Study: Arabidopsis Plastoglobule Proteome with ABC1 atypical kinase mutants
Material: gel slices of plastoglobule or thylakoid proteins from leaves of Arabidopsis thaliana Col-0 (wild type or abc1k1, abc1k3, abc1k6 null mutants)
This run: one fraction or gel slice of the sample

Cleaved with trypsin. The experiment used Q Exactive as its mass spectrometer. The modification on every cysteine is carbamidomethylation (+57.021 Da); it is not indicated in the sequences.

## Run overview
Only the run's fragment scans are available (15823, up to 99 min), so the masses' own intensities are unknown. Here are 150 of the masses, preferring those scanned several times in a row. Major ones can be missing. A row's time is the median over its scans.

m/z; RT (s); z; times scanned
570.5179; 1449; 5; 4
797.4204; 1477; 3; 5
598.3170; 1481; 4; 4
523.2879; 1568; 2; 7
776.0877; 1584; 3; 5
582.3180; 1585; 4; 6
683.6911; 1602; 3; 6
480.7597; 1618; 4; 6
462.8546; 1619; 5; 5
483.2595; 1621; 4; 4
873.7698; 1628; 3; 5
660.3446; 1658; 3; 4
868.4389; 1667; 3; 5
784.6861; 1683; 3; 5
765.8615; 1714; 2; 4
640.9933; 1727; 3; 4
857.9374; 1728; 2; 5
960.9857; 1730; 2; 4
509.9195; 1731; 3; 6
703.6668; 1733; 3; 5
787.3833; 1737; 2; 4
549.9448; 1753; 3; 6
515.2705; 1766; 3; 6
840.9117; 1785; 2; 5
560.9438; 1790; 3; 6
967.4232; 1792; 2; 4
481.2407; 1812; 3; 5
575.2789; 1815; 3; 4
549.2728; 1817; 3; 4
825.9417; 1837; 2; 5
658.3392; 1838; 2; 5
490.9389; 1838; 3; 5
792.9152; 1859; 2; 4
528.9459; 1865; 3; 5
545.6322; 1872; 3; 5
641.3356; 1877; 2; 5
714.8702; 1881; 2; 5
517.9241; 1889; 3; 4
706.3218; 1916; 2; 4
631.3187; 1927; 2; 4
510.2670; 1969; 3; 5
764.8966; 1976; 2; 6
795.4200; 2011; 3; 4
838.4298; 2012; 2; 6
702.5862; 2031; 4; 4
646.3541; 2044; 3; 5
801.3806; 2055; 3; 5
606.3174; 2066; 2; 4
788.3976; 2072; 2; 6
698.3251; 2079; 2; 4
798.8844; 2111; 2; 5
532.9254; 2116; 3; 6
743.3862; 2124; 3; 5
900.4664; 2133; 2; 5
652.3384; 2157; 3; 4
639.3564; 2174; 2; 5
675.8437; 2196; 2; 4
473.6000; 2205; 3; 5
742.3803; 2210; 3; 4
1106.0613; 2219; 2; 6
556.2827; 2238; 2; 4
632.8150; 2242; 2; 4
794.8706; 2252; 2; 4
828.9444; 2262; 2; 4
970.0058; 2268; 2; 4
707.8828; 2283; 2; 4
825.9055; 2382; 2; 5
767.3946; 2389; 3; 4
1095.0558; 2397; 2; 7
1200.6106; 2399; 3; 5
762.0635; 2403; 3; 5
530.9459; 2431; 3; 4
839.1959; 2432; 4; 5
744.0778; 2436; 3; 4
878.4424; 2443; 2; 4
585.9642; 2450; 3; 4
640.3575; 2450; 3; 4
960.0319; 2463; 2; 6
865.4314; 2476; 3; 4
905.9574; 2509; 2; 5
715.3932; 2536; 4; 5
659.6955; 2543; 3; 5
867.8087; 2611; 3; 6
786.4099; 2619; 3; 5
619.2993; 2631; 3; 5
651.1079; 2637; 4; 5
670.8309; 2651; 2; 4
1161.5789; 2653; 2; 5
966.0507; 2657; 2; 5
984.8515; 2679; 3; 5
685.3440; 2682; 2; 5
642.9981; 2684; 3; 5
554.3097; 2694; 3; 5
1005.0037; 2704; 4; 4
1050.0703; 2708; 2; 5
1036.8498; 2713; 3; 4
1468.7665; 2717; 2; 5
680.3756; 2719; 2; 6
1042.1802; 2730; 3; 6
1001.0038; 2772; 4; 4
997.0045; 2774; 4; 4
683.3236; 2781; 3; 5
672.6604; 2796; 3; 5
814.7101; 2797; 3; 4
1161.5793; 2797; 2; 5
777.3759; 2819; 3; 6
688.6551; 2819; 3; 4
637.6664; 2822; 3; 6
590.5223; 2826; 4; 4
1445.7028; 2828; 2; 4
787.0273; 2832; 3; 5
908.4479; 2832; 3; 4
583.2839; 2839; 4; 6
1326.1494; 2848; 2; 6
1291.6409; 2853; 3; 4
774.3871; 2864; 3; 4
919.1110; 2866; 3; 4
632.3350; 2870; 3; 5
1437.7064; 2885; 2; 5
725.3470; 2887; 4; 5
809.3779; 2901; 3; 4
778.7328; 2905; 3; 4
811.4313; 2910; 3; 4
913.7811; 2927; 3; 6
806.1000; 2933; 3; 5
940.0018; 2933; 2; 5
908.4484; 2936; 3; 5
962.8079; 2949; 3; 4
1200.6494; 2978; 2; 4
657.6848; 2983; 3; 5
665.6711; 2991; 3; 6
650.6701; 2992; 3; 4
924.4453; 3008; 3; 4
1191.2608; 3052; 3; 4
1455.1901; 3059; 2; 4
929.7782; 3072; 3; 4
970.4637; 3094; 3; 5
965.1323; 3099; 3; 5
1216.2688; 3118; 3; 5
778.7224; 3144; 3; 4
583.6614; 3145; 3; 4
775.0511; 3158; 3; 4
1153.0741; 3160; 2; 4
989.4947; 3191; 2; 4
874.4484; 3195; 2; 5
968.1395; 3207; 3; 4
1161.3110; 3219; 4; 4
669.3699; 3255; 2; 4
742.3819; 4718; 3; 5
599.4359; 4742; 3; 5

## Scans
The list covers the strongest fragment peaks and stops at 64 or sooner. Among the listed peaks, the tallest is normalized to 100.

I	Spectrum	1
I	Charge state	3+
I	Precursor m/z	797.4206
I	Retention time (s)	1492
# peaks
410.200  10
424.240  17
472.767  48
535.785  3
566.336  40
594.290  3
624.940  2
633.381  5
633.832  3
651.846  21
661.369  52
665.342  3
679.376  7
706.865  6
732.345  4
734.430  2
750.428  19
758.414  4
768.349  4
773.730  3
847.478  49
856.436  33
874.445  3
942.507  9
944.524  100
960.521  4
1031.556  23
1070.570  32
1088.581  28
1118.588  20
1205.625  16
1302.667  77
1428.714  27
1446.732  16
Shortlist:
  EPQKPVPPSQPSSSPPPSPPPQK, probability 0.90
Source protein: Light-harvesting complex-like protein OHP2, chloroplastic (OHP2, Q9FEC1)
Labelled peaks: 424.240 -> y(8)++, 472.767 -> y(9)++, 535.785 -> b(10)-H2O++, 566.336 -> y(5), 594.290 -> internal PPSQPS, 651.846 -> y(13)++, 661.369 -> b(6)-H2O, 679.376 -> b(6), 706.865 -> y(14)-H2O++, 750.428 -> y(7), 758.414 -> b(7)-H2O, 847.478 -> y(8), 856.436 -> y(17)++, 942.507 -> b(9)-H2O, 944.524 -> y(9), 960.521 -> b(9), 1031.556 -> y(10), 1070.570 -> b(10)-H2O, 1088.581 -> b(10), 1118.588 -> y(11), 1205.625 -> y(12), 1302.667 -> y(13), 1428.714 -> b(14)-H2O, 1446.732 -> b(14)

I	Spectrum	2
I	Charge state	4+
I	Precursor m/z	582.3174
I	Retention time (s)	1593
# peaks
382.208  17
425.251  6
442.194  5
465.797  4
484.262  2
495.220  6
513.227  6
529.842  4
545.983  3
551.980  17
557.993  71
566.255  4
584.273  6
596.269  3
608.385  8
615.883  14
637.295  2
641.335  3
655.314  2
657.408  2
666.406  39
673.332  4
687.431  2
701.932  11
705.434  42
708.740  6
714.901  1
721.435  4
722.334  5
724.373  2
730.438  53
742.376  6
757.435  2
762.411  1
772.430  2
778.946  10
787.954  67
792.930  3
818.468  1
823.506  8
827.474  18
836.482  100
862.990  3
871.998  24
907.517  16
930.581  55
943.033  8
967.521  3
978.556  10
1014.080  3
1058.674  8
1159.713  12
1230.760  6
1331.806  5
Shortlist:
  DSPAAAAAPDGATATKPKPPPIGPK, probability 0.99
Source protein: Photosystem I reaction center subunit IV A, chloroplastic (PSAE1, Q9S831)
Labelled peaks: 382.208 -> internal PAAAA, 442.194 -> b(5), 465.797 -> y(9)++, 495.220 -> b(6)-H2O, 513.227 -> b(6), 529.842 -> y(10)++, 557.993 -> y(17)+++, 566.255 -> b(7)-H2O, 584.273 -> b(7), 608.385 -> y(6), 615.883 -> y(12)++, 637.295 -> b(8)-H2O, 655.314 -> b(8), 657.408 -> y(13)-H2O++, 666.406 -> y(13)++, 701.932 -> y(14)++, 705.434 -> y(7), 708.740 -> y(23)+++, 721.435 -> y(15)-H2O++, 730.438 -> y(15)++, 778.946 -> y(16)-H2O++, 787.954 -> y(16)++, 827.474 -> y(17)-H2O++, 836.482 -> y(17)++, 862.990 -> y(18)-H2O++, 871.998 -> y(18)++, 907.517 -> y(19)++, 930.581 -> y(9), 943.033 -> y(20)++, 978.556 -> y(21)++, 1014.080 -> y(22)++, 1058.674 -> y(10), 1159.713 -> y(11), 1230.760 -> y(12), 1331.806 -> y(13)

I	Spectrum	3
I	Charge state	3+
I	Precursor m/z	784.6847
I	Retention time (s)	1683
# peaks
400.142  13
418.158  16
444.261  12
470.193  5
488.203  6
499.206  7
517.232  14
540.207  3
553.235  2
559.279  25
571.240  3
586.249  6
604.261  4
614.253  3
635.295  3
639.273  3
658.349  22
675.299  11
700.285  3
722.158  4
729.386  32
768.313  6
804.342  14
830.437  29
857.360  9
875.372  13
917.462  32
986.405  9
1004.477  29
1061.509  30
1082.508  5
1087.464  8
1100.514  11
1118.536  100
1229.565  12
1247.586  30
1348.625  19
Shortlist:
  NSSEVSAEAETEGGSSTAVDEAPK, probability 0.99
Source protein: NAD(P)H-quinone oxidoreductase subunit U, chloroplastic (ndhU, Q84VQ4)
Labelled peaks: 400.142 -> b(4)-H2O, 418.158 -> b(4), 499.206 -> b(5)-H2O, 517.232 -> b(5), 559.279 -> y(5), 586.249 -> b(6)-H2O, 604.261 -> b(6), 658.349 -> y(6), 675.299 -> b(7), 729.386 -> y(7), 804.342 -> b(8), 830.437 -> y(8), 857.360 -> b(9)-H2O, 875.372 -> b(9), 917.462 -> y(9), 986.405 -> b(10)-H2O, 1004.477 -> y(10), 1061.509 -> y(11), 1087.464 -> b(11)-H2O, 1100.514 -> y(12)-H2O, 1118.536 -> y(12), 1229.565 -> y(13)-H2O, 1247.586 -> y(13), 1348.625 -> y(14)

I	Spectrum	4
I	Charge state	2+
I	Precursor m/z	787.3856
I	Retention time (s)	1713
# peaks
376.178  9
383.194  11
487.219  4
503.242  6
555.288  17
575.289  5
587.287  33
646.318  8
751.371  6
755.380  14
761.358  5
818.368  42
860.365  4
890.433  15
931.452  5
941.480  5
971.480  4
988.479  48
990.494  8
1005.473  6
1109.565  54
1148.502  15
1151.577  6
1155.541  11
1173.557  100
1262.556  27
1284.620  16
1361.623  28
Shortlist:
  IVVNCGIGDAAQNDK, probability 0.99
Source protein: Large ribosomal subunit protein uL5c (RPL5, O04603)
Labelled peaks: 376.178 -> y(3), 487.219 -> y(4)-NH3, 575.289 -> y(5), 646.318 -> y(6), 761.358 -> y(7), 818.368 -> y(8), 931.452 -> y(9), 988.479 -> y(10), 1148.502 -> y(11), 1262.556 -> y(12), 1361.623 -> y(13)

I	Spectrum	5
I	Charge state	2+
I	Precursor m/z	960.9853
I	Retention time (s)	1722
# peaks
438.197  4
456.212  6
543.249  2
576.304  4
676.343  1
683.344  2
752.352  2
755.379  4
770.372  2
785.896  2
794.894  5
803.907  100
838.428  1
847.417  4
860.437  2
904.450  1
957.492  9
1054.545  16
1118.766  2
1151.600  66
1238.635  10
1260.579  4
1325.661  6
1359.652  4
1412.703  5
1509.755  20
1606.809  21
Shortlist:
  NISPPSSSPPPPSAEEVTK, probability 0.99
Source protein: hypothetical protein (AT9943_LOCUS7823, A0A7G2EE86)
Labelled peaks: 456.212 -> internal PPSSS, 576.304 -> y(11)++, 683.344 -> b(7), 752.352 -> b(8)-H2O, 755.379 -> y(15)++, 770.372 -> b(8), 794.894 -> y(16)-H2O++, 803.907 -> y(16)++, 838.428 -> y(17)-H2O++, 847.417 -> y(17)++, 860.437 -> y(8), 957.492 -> y(9), 1054.545 -> y(10), 1151.600 -> y(11), 1238.635 -> y(12), 1325.661 -> y(13), 1412.703 -> y(14), 1509.755 -> y(15), 1606.809 -> y(16)

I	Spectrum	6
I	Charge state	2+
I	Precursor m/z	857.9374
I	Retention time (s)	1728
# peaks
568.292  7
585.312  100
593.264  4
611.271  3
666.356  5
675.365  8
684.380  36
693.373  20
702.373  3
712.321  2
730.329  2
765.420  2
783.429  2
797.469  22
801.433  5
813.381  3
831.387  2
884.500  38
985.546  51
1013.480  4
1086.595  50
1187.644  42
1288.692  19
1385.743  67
Shortlist:
  EAEPTTTTSLVPANQR, probability 0.99
Source protein: Large ribosomal subunit protein uL13c (RPL13, Q9SYL9)
Labelled peaks: 568.292 -> y(5)-NH3, 585.312 -> y(5), 611.271 -> b(6)-H2O, 684.380 -> y(6), 693.373 -> y(13)++, 712.321 -> b(7)-H2O, 730.329 -> b(7), 797.469 -> y(7), 884.500 -> y(8), 985.546 -> y(9), 1013.480 -> b(10)-H2O, 1086.595 -> y(10), 1187.644 -> y(11), 1288.692 -> y(12), 1385.743 -> y(13)

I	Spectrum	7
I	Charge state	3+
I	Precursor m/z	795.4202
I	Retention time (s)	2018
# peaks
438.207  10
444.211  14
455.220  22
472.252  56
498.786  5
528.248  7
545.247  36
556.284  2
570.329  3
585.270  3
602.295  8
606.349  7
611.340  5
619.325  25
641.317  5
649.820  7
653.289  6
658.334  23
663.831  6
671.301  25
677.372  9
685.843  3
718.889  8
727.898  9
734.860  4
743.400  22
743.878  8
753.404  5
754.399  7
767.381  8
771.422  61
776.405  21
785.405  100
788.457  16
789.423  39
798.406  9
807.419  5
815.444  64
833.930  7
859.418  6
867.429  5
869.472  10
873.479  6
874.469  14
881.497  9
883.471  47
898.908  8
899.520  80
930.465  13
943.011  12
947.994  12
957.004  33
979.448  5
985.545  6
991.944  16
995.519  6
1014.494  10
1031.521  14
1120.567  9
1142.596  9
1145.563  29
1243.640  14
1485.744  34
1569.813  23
Shortlist:
  RW[Oxidation]ADIIKPGSVNTDPVFPNNK, probability 0.70
Source protein: Photosystem I chlorophyll a/b-binding protein 2, chloroplastic (LHCA2, Q9SYW8), if the peptide is right
Labelled peaks: 455.220 -> y(4)-NH3, 472.252 -> y(4), 498.786 -> b(8)++, 545.247 -> b(4), 602.295 -> y(5)-NH3, 611.340 -> b(11)-H2O++, 619.325 -> y(5), 641.317 -> b(5)-NH3, 658.334 -> b(5), 677.372 -> b(12)++, 685.843 -> y(13)-H2O++, 718.889 -> b(13)-H2O++, 727.898 -> b(13)++, 734.860 -> y(14)-NH3++, 753.404 -> b(6)-H2O, 754.399 -> b(6)-NH3, 771.422 -> b(6), 776.405 -> b(14)-H2O++, 785.405 -> b(14)++, 789.423 -> precursor-H2O+++, 798.406 -> y(7)-NH3, 807.419 -> y(15)++, 815.444 -> y(7), 833.930 -> b(15)++, 874.469 -> b(16)-H2O++, 881.497 -> b(7)-H2O, 883.471 -> b(16)++, 899.520 -> b(7), 930.465 -> y(8), 947.994 -> b(17)-H2O++, 957.004 -> b(17)++, 1014.494 -> y(9)-NH3, 1031.521 -> y(9), 1145.563 -> y(10), 1485.744 -> y(14), 1569.813 -> b(14)

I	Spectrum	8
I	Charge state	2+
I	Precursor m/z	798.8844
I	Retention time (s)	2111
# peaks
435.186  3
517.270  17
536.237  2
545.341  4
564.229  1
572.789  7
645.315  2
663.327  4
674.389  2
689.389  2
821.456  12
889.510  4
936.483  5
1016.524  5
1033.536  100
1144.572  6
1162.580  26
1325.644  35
Shortlist:
  DGVYEPDFEKLER, probability 0.99
Source protein: Chlorophyll a-b binding protein, chloroplastic (AN1_LOCUS1714, A0A654EA44)
Labelled peaks: 435.186 -> b(4), 517.270 -> y(8)++, 536.237 -> a(5), 545.341 -> y(4), 564.229 -> b(5), 572.789 -> y(9)-H2O++, 663.327 -> y(10)++, 674.389 -> y(5), 821.456 -> y(6), 936.483 -> y(7), 1033.536 -> y(8), 1144.572 -> y(9)-H2O, 1162.580 -> y(9), 1325.644 -> y(10)

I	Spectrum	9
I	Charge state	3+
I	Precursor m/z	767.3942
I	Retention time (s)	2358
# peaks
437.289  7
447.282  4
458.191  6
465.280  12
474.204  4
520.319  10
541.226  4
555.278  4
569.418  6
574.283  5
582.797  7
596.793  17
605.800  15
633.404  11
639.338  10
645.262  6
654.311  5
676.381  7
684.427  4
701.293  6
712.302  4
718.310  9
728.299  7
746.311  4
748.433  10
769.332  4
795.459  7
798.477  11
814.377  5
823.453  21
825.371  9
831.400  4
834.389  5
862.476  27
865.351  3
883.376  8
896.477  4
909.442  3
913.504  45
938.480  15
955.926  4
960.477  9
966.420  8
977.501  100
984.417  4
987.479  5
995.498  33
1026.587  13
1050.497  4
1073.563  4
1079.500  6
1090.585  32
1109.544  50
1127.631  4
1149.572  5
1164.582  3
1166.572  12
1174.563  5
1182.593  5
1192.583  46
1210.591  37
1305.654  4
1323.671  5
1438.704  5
Shortlist:
  IITHPNFN[Deamidated]GNTLDNDIM[Oxidation]LIK, probability 0.99
Source protein: Trypsin (P00761, Sus scrofa), a common contaminant
Labelled peaks: 437.289 -> a(4), 458.191 -> internal LDND, 465.280 -> b(4), 474.204 -> internal PNFN[Deamidated], 520.319 -> y(4), 555.278 -> b(10)++, 596.793 -> b(11)-H2O++, 605.800 -> b(11)++, 633.404 -> y(5), 645.262 -> internal PNFN[Deamidated]GN, 676.381 -> b(6), 748.433 -> y(6), 795.459 -> a(7), 798.477 -> y(7)-CH4SO, 823.453 -> b(7), 834.389 -> b(15)++, 862.476 -> y(7), 909.442 -> y(16)-H2O++, 913.504 -> y(8)-CH4SO, 938.480 -> b(8), 955.926 -> b(17)-NH3++, 960.477 -> y(8)-NH3, 977.501 -> y(8), 995.498 -> b(9), 1026.587 -> y(9)-CH4SO, 1073.563 -> y(9)-NH3, 1090.585 -> y(9), 1109.544 -> b(10), 1127.631 -> y(10)-CH4SO, 1182.593 -> a(11), 1192.583 -> b(11)-H2O, 1210.591 -> b(11), 1323.671 -> b(12), 1438.704 -> b(13)

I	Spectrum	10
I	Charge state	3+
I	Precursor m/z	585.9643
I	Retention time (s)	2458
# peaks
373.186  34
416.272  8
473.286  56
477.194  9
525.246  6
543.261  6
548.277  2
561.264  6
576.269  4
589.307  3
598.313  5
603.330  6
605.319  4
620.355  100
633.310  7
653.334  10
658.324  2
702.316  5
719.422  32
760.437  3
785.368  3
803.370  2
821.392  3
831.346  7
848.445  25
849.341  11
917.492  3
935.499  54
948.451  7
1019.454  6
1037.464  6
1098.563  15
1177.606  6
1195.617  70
Shortlist:
  STPFQPYSEVFGIQR, probability 0.45
  STPFQPYSEVFGLQR, probability 0.45
Leucine and isoleucine cannot be told apart here.
Source protein: Chlorophyll a-b binding protein CP29.2, chloroplastic (LHCB4.2, Q9XF88) (or a close relative)
Labelled peaks under the best match: 373.186 -> internal PFQ, 473.286 -> y(4), 543.261 -> b(5)-H2O, 576.269 -> internal PYSEV, 589.307 -> y(10)-H2O++, 598.313 -> y(10)++, 603.330 -> y(5)-NH3, 620.355 -> y(5), 633.310 -> internal PFQPY, 653.334 -> y(11)-H2O++, 658.324 -> b(6), 719.422 -> y(6), 803.370 -> b(7)-H2O, 821.392 -> b(7), 917.492 -> y(8)-H2O, 935.499 -> y(8), 1019.454 -> b(9)-H2O, 1037.464 -> b(9), 1098.563 -> y(9), 1177.606 -> y(10)-H2O, 1195.617 -> y(10)

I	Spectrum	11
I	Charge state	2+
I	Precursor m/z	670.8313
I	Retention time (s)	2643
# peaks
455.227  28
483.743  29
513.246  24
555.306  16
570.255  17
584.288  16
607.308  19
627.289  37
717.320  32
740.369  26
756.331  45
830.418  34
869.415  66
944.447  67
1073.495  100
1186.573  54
Shortlist:
  GPIENLFDHIAD, probability 0.50
  GPIENLFDHLAD, probability 0.50
Leucine and isoleucine cannot be told apart here.
Source protein: Chlorophyll a-b binding protein 2.2, chloroplastic (LHCB2.2, Q9S7J7) (or a close relative)
Labelled peaks under the best match: 455.227 -> y(4), 513.246 -> internal LFDH, 570.255 -> y(5), 607.308 -> b(6)-NH3, 717.320 -> y(6), 830.418 -> y(7), 869.415 -> b(8)-NH3, 944.447 -> y(8), 1073.495 -> y(9), 1186.573 -> y(10)

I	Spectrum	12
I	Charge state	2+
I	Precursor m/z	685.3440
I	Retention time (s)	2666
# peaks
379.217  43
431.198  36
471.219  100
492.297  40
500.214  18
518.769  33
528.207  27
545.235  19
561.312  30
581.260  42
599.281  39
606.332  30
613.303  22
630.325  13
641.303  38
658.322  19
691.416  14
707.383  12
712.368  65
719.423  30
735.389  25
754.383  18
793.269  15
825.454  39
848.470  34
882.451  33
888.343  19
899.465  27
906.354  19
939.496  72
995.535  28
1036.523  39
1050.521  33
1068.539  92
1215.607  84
Shortlist:
  GPFENLLQHLSD, probability 0.99
Source protein: Chlorophyll a-b binding protein 4, chloroplastic (LHCA4, P27521)
Labelled peaks: 431.198 -> b(4), 471.219 -> y(4), 492.297 -> internal LLQH, 518.769 -> b(9)++, 528.207 -> b(5)-NH3, 545.235 -> b(5), 581.260 -> y(5)-H2O, 599.281 -> y(5), 630.325 -> a(6), 641.303 -> b(6)-NH3, 658.322 -> b(6), 712.368 -> y(6), 754.383 -> b(7)-NH3, 825.454 -> y(7), 882.451 -> b(8)-NH3, 899.465 -> b(8), 939.496 -> y(8), 1036.523 -> b(9), 1050.521 -> y(9)-H2O, 1068.539 -> y(9), 1215.607 -> y(10)

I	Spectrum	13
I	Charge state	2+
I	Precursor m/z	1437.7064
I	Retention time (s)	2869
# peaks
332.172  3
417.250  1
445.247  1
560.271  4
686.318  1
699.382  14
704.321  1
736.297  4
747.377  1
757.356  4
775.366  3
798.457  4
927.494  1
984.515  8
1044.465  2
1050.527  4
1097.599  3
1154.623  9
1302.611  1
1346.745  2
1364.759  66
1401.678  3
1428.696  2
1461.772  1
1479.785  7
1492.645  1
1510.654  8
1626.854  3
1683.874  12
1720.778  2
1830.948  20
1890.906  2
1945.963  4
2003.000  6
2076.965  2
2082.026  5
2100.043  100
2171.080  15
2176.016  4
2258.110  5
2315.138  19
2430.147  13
Shortlist:
  PAYLDGSAPGDFGFDPLGLGEVPANLER, probability 0.99
Source protein: Chlorophyll a-b binding protein 6, chloroplastic (LHCA1, Q01667)
Labelled peaks: 417.250 -> y(3), 445.247 -> b(4), 560.271 -> b(5), 686.318 -> b(7)-H2O, 699.382 -> y(6), 704.321 -> b(7), 757.356 -> b(8)-H2O, 775.366 -> b(8), 798.457 -> y(7), 927.494 -> y(8), 984.515 -> y(9), 1044.465 -> b(11), 1050.527 -> y(20)++, 1097.599 -> y(10), 1154.623 -> y(11), 1346.745 -> y(13)-H2O, 1364.759 -> y(13), 1428.696 -> precursor-H2O++, 1461.772 -> y(14)-H2O, 1479.785 -> y(14), 1492.645 -> b(15)-H2O, 1510.654 -> b(15), 1626.854 -> y(15), 1683.874 -> y(16), 1720.778 -> b(17), 1830.948 -> y(17), 1890.906 -> b(19), 1945.963 -> y(18), 2003.000 -> y(19), 2076.965 -> b(21), 2082.026 -> y(20)-H2O, 2100.043 -> y(20), 2171.080 -> y(21), 2176.016 -> b(22), 2258.110 -> y(22), 2315.138 -> y(23), 2430.147 -> y(24)

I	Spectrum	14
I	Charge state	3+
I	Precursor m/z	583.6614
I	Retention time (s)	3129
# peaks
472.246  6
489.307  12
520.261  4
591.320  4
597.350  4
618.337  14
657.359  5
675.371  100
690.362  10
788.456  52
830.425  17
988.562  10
Shortlist:
  VAMIGFAASLLGEALTGK, probability 0.90
Source protein: Photosystem II 22 kDa protein, chloroplastic (PSBS, Q9XF91)
Labelled peaks: 489.307 -> y(5), 618.337 -> y(6), 657.359 -> y(7)-H2O, 675.371 -> y(7), 690.362 -> b(7), 788.456 -> y(8), 830.425 -> b(9)-H2O, 988.562 -> y(10)

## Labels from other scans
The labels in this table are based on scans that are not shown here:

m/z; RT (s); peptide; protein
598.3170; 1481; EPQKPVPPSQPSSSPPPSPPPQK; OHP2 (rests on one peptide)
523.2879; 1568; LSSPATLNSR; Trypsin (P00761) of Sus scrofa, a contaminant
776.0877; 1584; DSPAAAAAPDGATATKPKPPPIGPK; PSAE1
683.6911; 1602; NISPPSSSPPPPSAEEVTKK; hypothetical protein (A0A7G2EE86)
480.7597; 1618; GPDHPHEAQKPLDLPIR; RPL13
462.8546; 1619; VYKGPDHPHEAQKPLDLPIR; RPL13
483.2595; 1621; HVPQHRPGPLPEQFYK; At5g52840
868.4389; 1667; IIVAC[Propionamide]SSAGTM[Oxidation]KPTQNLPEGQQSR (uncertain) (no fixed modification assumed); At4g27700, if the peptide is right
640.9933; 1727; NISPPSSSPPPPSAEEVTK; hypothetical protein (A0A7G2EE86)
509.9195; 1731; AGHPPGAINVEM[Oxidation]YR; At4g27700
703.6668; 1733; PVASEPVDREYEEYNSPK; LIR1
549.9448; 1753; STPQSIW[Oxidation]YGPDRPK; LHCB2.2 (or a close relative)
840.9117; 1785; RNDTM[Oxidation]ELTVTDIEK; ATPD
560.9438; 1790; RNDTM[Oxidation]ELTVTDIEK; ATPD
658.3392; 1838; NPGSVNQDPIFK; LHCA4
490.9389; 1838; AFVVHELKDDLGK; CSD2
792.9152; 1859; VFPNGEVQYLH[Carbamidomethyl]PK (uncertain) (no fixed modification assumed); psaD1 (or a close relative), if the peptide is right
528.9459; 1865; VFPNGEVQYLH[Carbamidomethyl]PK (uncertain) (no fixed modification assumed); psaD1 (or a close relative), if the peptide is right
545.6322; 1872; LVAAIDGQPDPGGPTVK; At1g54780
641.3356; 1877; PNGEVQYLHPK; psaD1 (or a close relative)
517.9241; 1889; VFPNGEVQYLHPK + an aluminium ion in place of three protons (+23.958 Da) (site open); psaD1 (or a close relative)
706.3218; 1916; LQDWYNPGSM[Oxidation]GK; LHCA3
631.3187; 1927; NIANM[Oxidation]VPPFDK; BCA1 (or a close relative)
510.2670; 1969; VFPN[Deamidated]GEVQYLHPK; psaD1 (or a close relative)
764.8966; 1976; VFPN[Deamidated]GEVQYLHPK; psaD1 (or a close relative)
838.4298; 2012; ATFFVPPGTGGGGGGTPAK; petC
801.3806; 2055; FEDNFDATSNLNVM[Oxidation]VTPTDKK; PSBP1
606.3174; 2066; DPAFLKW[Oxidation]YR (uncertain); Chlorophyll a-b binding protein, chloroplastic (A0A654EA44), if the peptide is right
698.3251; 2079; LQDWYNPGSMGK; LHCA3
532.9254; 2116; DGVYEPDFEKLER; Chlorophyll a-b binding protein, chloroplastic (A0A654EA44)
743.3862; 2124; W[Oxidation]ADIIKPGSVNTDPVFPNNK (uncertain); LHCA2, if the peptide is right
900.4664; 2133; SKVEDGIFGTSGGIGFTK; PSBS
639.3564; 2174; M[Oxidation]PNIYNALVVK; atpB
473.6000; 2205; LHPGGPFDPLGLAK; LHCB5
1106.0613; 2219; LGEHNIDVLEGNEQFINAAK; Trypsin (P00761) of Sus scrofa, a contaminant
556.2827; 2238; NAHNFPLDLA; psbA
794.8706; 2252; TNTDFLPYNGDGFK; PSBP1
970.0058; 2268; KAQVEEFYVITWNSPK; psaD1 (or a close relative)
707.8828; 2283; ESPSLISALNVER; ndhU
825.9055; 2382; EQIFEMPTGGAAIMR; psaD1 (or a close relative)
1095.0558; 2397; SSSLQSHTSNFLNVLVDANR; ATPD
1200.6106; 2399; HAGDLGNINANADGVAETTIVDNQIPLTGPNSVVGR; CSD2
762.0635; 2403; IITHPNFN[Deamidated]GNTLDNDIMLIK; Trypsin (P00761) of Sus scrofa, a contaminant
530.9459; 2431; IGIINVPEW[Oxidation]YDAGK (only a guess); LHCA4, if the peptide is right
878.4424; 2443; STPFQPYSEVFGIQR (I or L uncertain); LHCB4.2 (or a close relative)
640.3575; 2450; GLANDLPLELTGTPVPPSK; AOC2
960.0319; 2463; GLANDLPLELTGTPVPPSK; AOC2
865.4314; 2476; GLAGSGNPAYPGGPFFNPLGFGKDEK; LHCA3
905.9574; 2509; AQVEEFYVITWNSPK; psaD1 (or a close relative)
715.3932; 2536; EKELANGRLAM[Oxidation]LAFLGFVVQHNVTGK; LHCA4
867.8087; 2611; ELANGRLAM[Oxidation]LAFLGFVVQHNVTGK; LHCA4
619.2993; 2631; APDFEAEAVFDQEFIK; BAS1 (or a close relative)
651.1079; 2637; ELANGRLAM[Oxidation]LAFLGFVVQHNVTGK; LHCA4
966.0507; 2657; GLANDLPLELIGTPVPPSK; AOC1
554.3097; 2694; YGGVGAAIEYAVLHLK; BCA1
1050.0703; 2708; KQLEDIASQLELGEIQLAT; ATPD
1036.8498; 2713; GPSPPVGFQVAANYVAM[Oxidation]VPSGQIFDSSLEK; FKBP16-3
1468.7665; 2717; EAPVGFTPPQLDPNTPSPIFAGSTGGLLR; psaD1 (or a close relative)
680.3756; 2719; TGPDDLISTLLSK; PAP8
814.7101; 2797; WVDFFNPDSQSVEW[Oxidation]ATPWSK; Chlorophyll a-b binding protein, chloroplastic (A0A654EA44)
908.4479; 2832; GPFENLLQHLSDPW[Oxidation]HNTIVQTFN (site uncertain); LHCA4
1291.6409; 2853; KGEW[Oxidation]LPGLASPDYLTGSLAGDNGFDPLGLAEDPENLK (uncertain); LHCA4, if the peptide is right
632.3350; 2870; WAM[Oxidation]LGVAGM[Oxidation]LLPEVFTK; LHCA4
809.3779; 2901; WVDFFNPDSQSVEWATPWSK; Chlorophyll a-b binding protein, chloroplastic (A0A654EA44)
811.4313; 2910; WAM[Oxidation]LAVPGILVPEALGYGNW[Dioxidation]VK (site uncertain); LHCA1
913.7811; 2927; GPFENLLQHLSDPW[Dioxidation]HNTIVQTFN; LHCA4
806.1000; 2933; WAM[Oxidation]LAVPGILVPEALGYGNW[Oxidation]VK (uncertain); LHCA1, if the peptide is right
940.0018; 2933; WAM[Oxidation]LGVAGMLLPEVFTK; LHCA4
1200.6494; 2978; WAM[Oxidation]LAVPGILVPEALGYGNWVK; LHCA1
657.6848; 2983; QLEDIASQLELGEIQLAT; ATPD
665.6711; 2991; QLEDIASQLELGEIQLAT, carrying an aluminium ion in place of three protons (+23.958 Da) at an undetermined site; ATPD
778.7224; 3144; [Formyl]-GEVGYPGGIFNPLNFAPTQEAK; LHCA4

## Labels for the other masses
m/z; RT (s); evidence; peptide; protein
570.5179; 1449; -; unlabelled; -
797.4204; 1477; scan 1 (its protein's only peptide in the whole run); EPQKPVPPSQPSSSPPPSPPPQK; OHP2 (rests on one peptide)
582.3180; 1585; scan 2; DSPAAAAAPDGATATKPKPPPIGPK; PSAE1
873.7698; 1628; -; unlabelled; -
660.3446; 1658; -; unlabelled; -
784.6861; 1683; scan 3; NSSEVSAEAETEGGSSTAVDEAPK; ndhU
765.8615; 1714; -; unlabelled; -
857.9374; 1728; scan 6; EAEPTTTTSLVPANQR; RPL13
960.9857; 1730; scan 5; NISPPSSSPPPPSAEEVTK; hypothetical protein (A0A7G2EE86)
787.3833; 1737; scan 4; IVVNCGIGDAAQNDK; RPL5
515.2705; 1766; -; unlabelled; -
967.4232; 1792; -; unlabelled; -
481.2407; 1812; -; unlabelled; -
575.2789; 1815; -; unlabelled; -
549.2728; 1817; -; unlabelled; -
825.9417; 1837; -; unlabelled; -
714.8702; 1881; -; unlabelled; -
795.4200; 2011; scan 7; RW[Oxidation]ADIIKPGSVNTDPVFPNNK (uncertain); LHCA2, if the peptide is right
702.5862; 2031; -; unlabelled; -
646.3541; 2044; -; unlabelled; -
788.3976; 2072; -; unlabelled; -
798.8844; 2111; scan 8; DGVYEPDFEKLER; Chlorophyll a-b binding protein, chloroplastic (A0A654EA44)
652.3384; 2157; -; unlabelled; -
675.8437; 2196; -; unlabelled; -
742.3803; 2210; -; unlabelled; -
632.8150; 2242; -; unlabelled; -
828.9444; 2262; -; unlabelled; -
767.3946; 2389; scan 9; IITHPNFN[Deamidated]GNTLDNDIM[Oxidation]LIK; Trypsin (P00761) of Sus scrofa, a contaminant
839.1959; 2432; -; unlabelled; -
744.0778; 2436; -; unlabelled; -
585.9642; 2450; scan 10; STPFQPYSEVFGIQR (I or L uncertain); LHCB4.2 (or a close relative)
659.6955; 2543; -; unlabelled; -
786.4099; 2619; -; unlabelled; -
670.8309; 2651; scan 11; GPIENLFDHIAD (I or L uncertain); LHCB2.2 (or a close relative)
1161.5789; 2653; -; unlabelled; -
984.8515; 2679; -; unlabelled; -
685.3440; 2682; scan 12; GPFENLLQHLSD; LHCA4
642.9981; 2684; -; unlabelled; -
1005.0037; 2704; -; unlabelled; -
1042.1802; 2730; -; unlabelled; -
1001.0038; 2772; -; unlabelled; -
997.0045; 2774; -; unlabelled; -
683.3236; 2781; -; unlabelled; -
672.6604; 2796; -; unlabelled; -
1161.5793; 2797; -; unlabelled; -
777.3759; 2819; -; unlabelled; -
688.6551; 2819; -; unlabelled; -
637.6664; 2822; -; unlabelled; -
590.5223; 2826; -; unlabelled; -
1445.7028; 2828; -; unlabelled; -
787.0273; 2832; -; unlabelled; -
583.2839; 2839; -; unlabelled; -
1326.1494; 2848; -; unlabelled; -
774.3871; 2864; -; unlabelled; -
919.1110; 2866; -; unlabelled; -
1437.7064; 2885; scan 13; PAYLDGSAPGDFGFDPLGLGEVPANLER; LHCA1
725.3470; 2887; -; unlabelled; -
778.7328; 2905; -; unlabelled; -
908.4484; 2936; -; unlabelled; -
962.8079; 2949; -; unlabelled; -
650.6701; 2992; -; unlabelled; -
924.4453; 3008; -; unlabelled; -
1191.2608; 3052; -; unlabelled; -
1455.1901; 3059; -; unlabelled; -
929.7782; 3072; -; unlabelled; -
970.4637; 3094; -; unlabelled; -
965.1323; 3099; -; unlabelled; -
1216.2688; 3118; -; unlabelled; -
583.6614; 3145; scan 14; VAMIGFAASLLGEALTGK; PSBS
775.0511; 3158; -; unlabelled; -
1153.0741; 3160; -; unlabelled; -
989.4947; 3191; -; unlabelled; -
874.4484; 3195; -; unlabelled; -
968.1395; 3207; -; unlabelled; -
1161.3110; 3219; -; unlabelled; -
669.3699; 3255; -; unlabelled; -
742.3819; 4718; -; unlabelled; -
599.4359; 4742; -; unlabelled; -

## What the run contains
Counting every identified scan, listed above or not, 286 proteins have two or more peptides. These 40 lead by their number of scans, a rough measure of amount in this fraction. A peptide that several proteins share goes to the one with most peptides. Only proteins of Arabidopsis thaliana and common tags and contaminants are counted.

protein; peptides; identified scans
Chlorophyll a-b binding protein 4, chloroplastic (LHCA4, P27521); 57; 502
Trypsin (P00761, Sus scrofa), a common contaminant; 24; 430
Photosystem I reaction center subunit II-1, chloroplastic (psaD1, Q9S7H1); 27; 327
ATP synthase subunit delta, chloroplastic (ATPD, Q9SSS9); 38; 298
Chlorophyll a-b binding protein 6, chloroplastic (LHCA1, Q01667); 29; 263
Chlorophyll a-b binding protein, chloroplastic (AN1_LOCUS1714, A0A654EA44); 23; 147
Photosystem II 22 kDa protein, chloroplastic (PSBS, Q9XF91); 20; 145
Chlorophyll a-b binding protein CP26, chloroplastic (LHCB5, Q9XF89); 19; 112
Photosystem I chlorophyll a/b-binding protein 2, chloroplastic (LHCA2, Q9SYW8); 23; 103
Cytochrome b6 (petB, P56773); 13; 87
Photosystem I chlorophyll a/b-binding protein 3-1, chloroplastic (LHCA3, Q9SY97); 10; 82
Cytochrome b6-f complex iron-sulfur subunit, chloroplastic (petC, Q9ZR03); 16; 80
Chlorophyll a-b binding protein 2, chloroplastic (LHCB1.1, P0CJ48) (or a close relative); 26; 75
2-Cys peroxiredoxin BAS1, chloroplastic (BAS1, Q96291); 16; 65
UPF0603 protein At1g54780, chloroplastic (At1g54780, Q9ZVL6); 16; 51
Chlorophyll a-b binding protein 2.2, chloroplastic (LHCB2.2, Q9S7J7); 14; 50
Large ribosomal subunit protein uL13c (RPL13, Q9SYL9); 9; 48
Chlorophyll a-b binding protein 3, chloroplastic (LHCB3, Q9S7M0); 14; 41
Rhodanese-like domain-containing protein 14, chloroplastic (At4g27700, Q94A65); 13; 40
Beta carbonic anhydrase 1, chloroplastic (BCA1, P27140); 11; 34
Oxygen-evolving enhancer protein 2-1, chloroplastic (PSBP1, Q42029); 6; 31
ATP synthase subunit beta, chloroplastic (atpB, P19366); 15; 30
Large ribosomal subunit protein uL10c (RPL10, Q9FY50); 11; 30
NAD(P)H-quinone oxidoreductase subunit U, chloroplastic (ndhU, Q84VQ4); 8; 30
Chlorophyll a-b binding protein CP29.2, chloroplastic (LHCB4.2, Q9XF88); 10; 29
hypothetical protein (AT9943_LOCUS12074, A0A7G2ES44); 11; 28
Rubredoxin family protein (AN1_LOCUS22495, A0A5S9Y595); 10; 27
Superoxide dismutase [Cu-Zn] 2, chloroplastic (CSD2, O78310); 9; 27
Ribulose bisphosphate carboxylase/oxygenase activase, chloroplastic (RCA, P10896); 14; 26
Photosystem II D2 protein (psbD, P56761); 9; 26
Peptidyl-prolyl cis-trans isomerase CYP20-3, chloroplastic (CYP20-3, P34791); 7; 25
Oxygen-evolving enhancer protein 1-1, chloroplastic (PSBO1, P23321); 11; 23
hypothetical protein (AT9943_LOCUS7823, A0A7G2EE86); 8; 23
Cytochrome f (petA, P56771); 11; 22
APE1 (AXX17_At5g36010, A0A384KYJ2); 12; 21
Allene oxide cyclase 2, chloroplastic (AOC2, Q9LS02); 6; 21
Small ribosomal subunit protein uS4c (rps4, P56799); 9; 20
Photosystem II protein D1 (psbA, P83755); 7; 20
Photosystem II CP47 reaction center protein (psbB, P56777); 11; 19
ATP synthase subunit d, mitochondrial (At3g52300, Q9FT52); 11; 19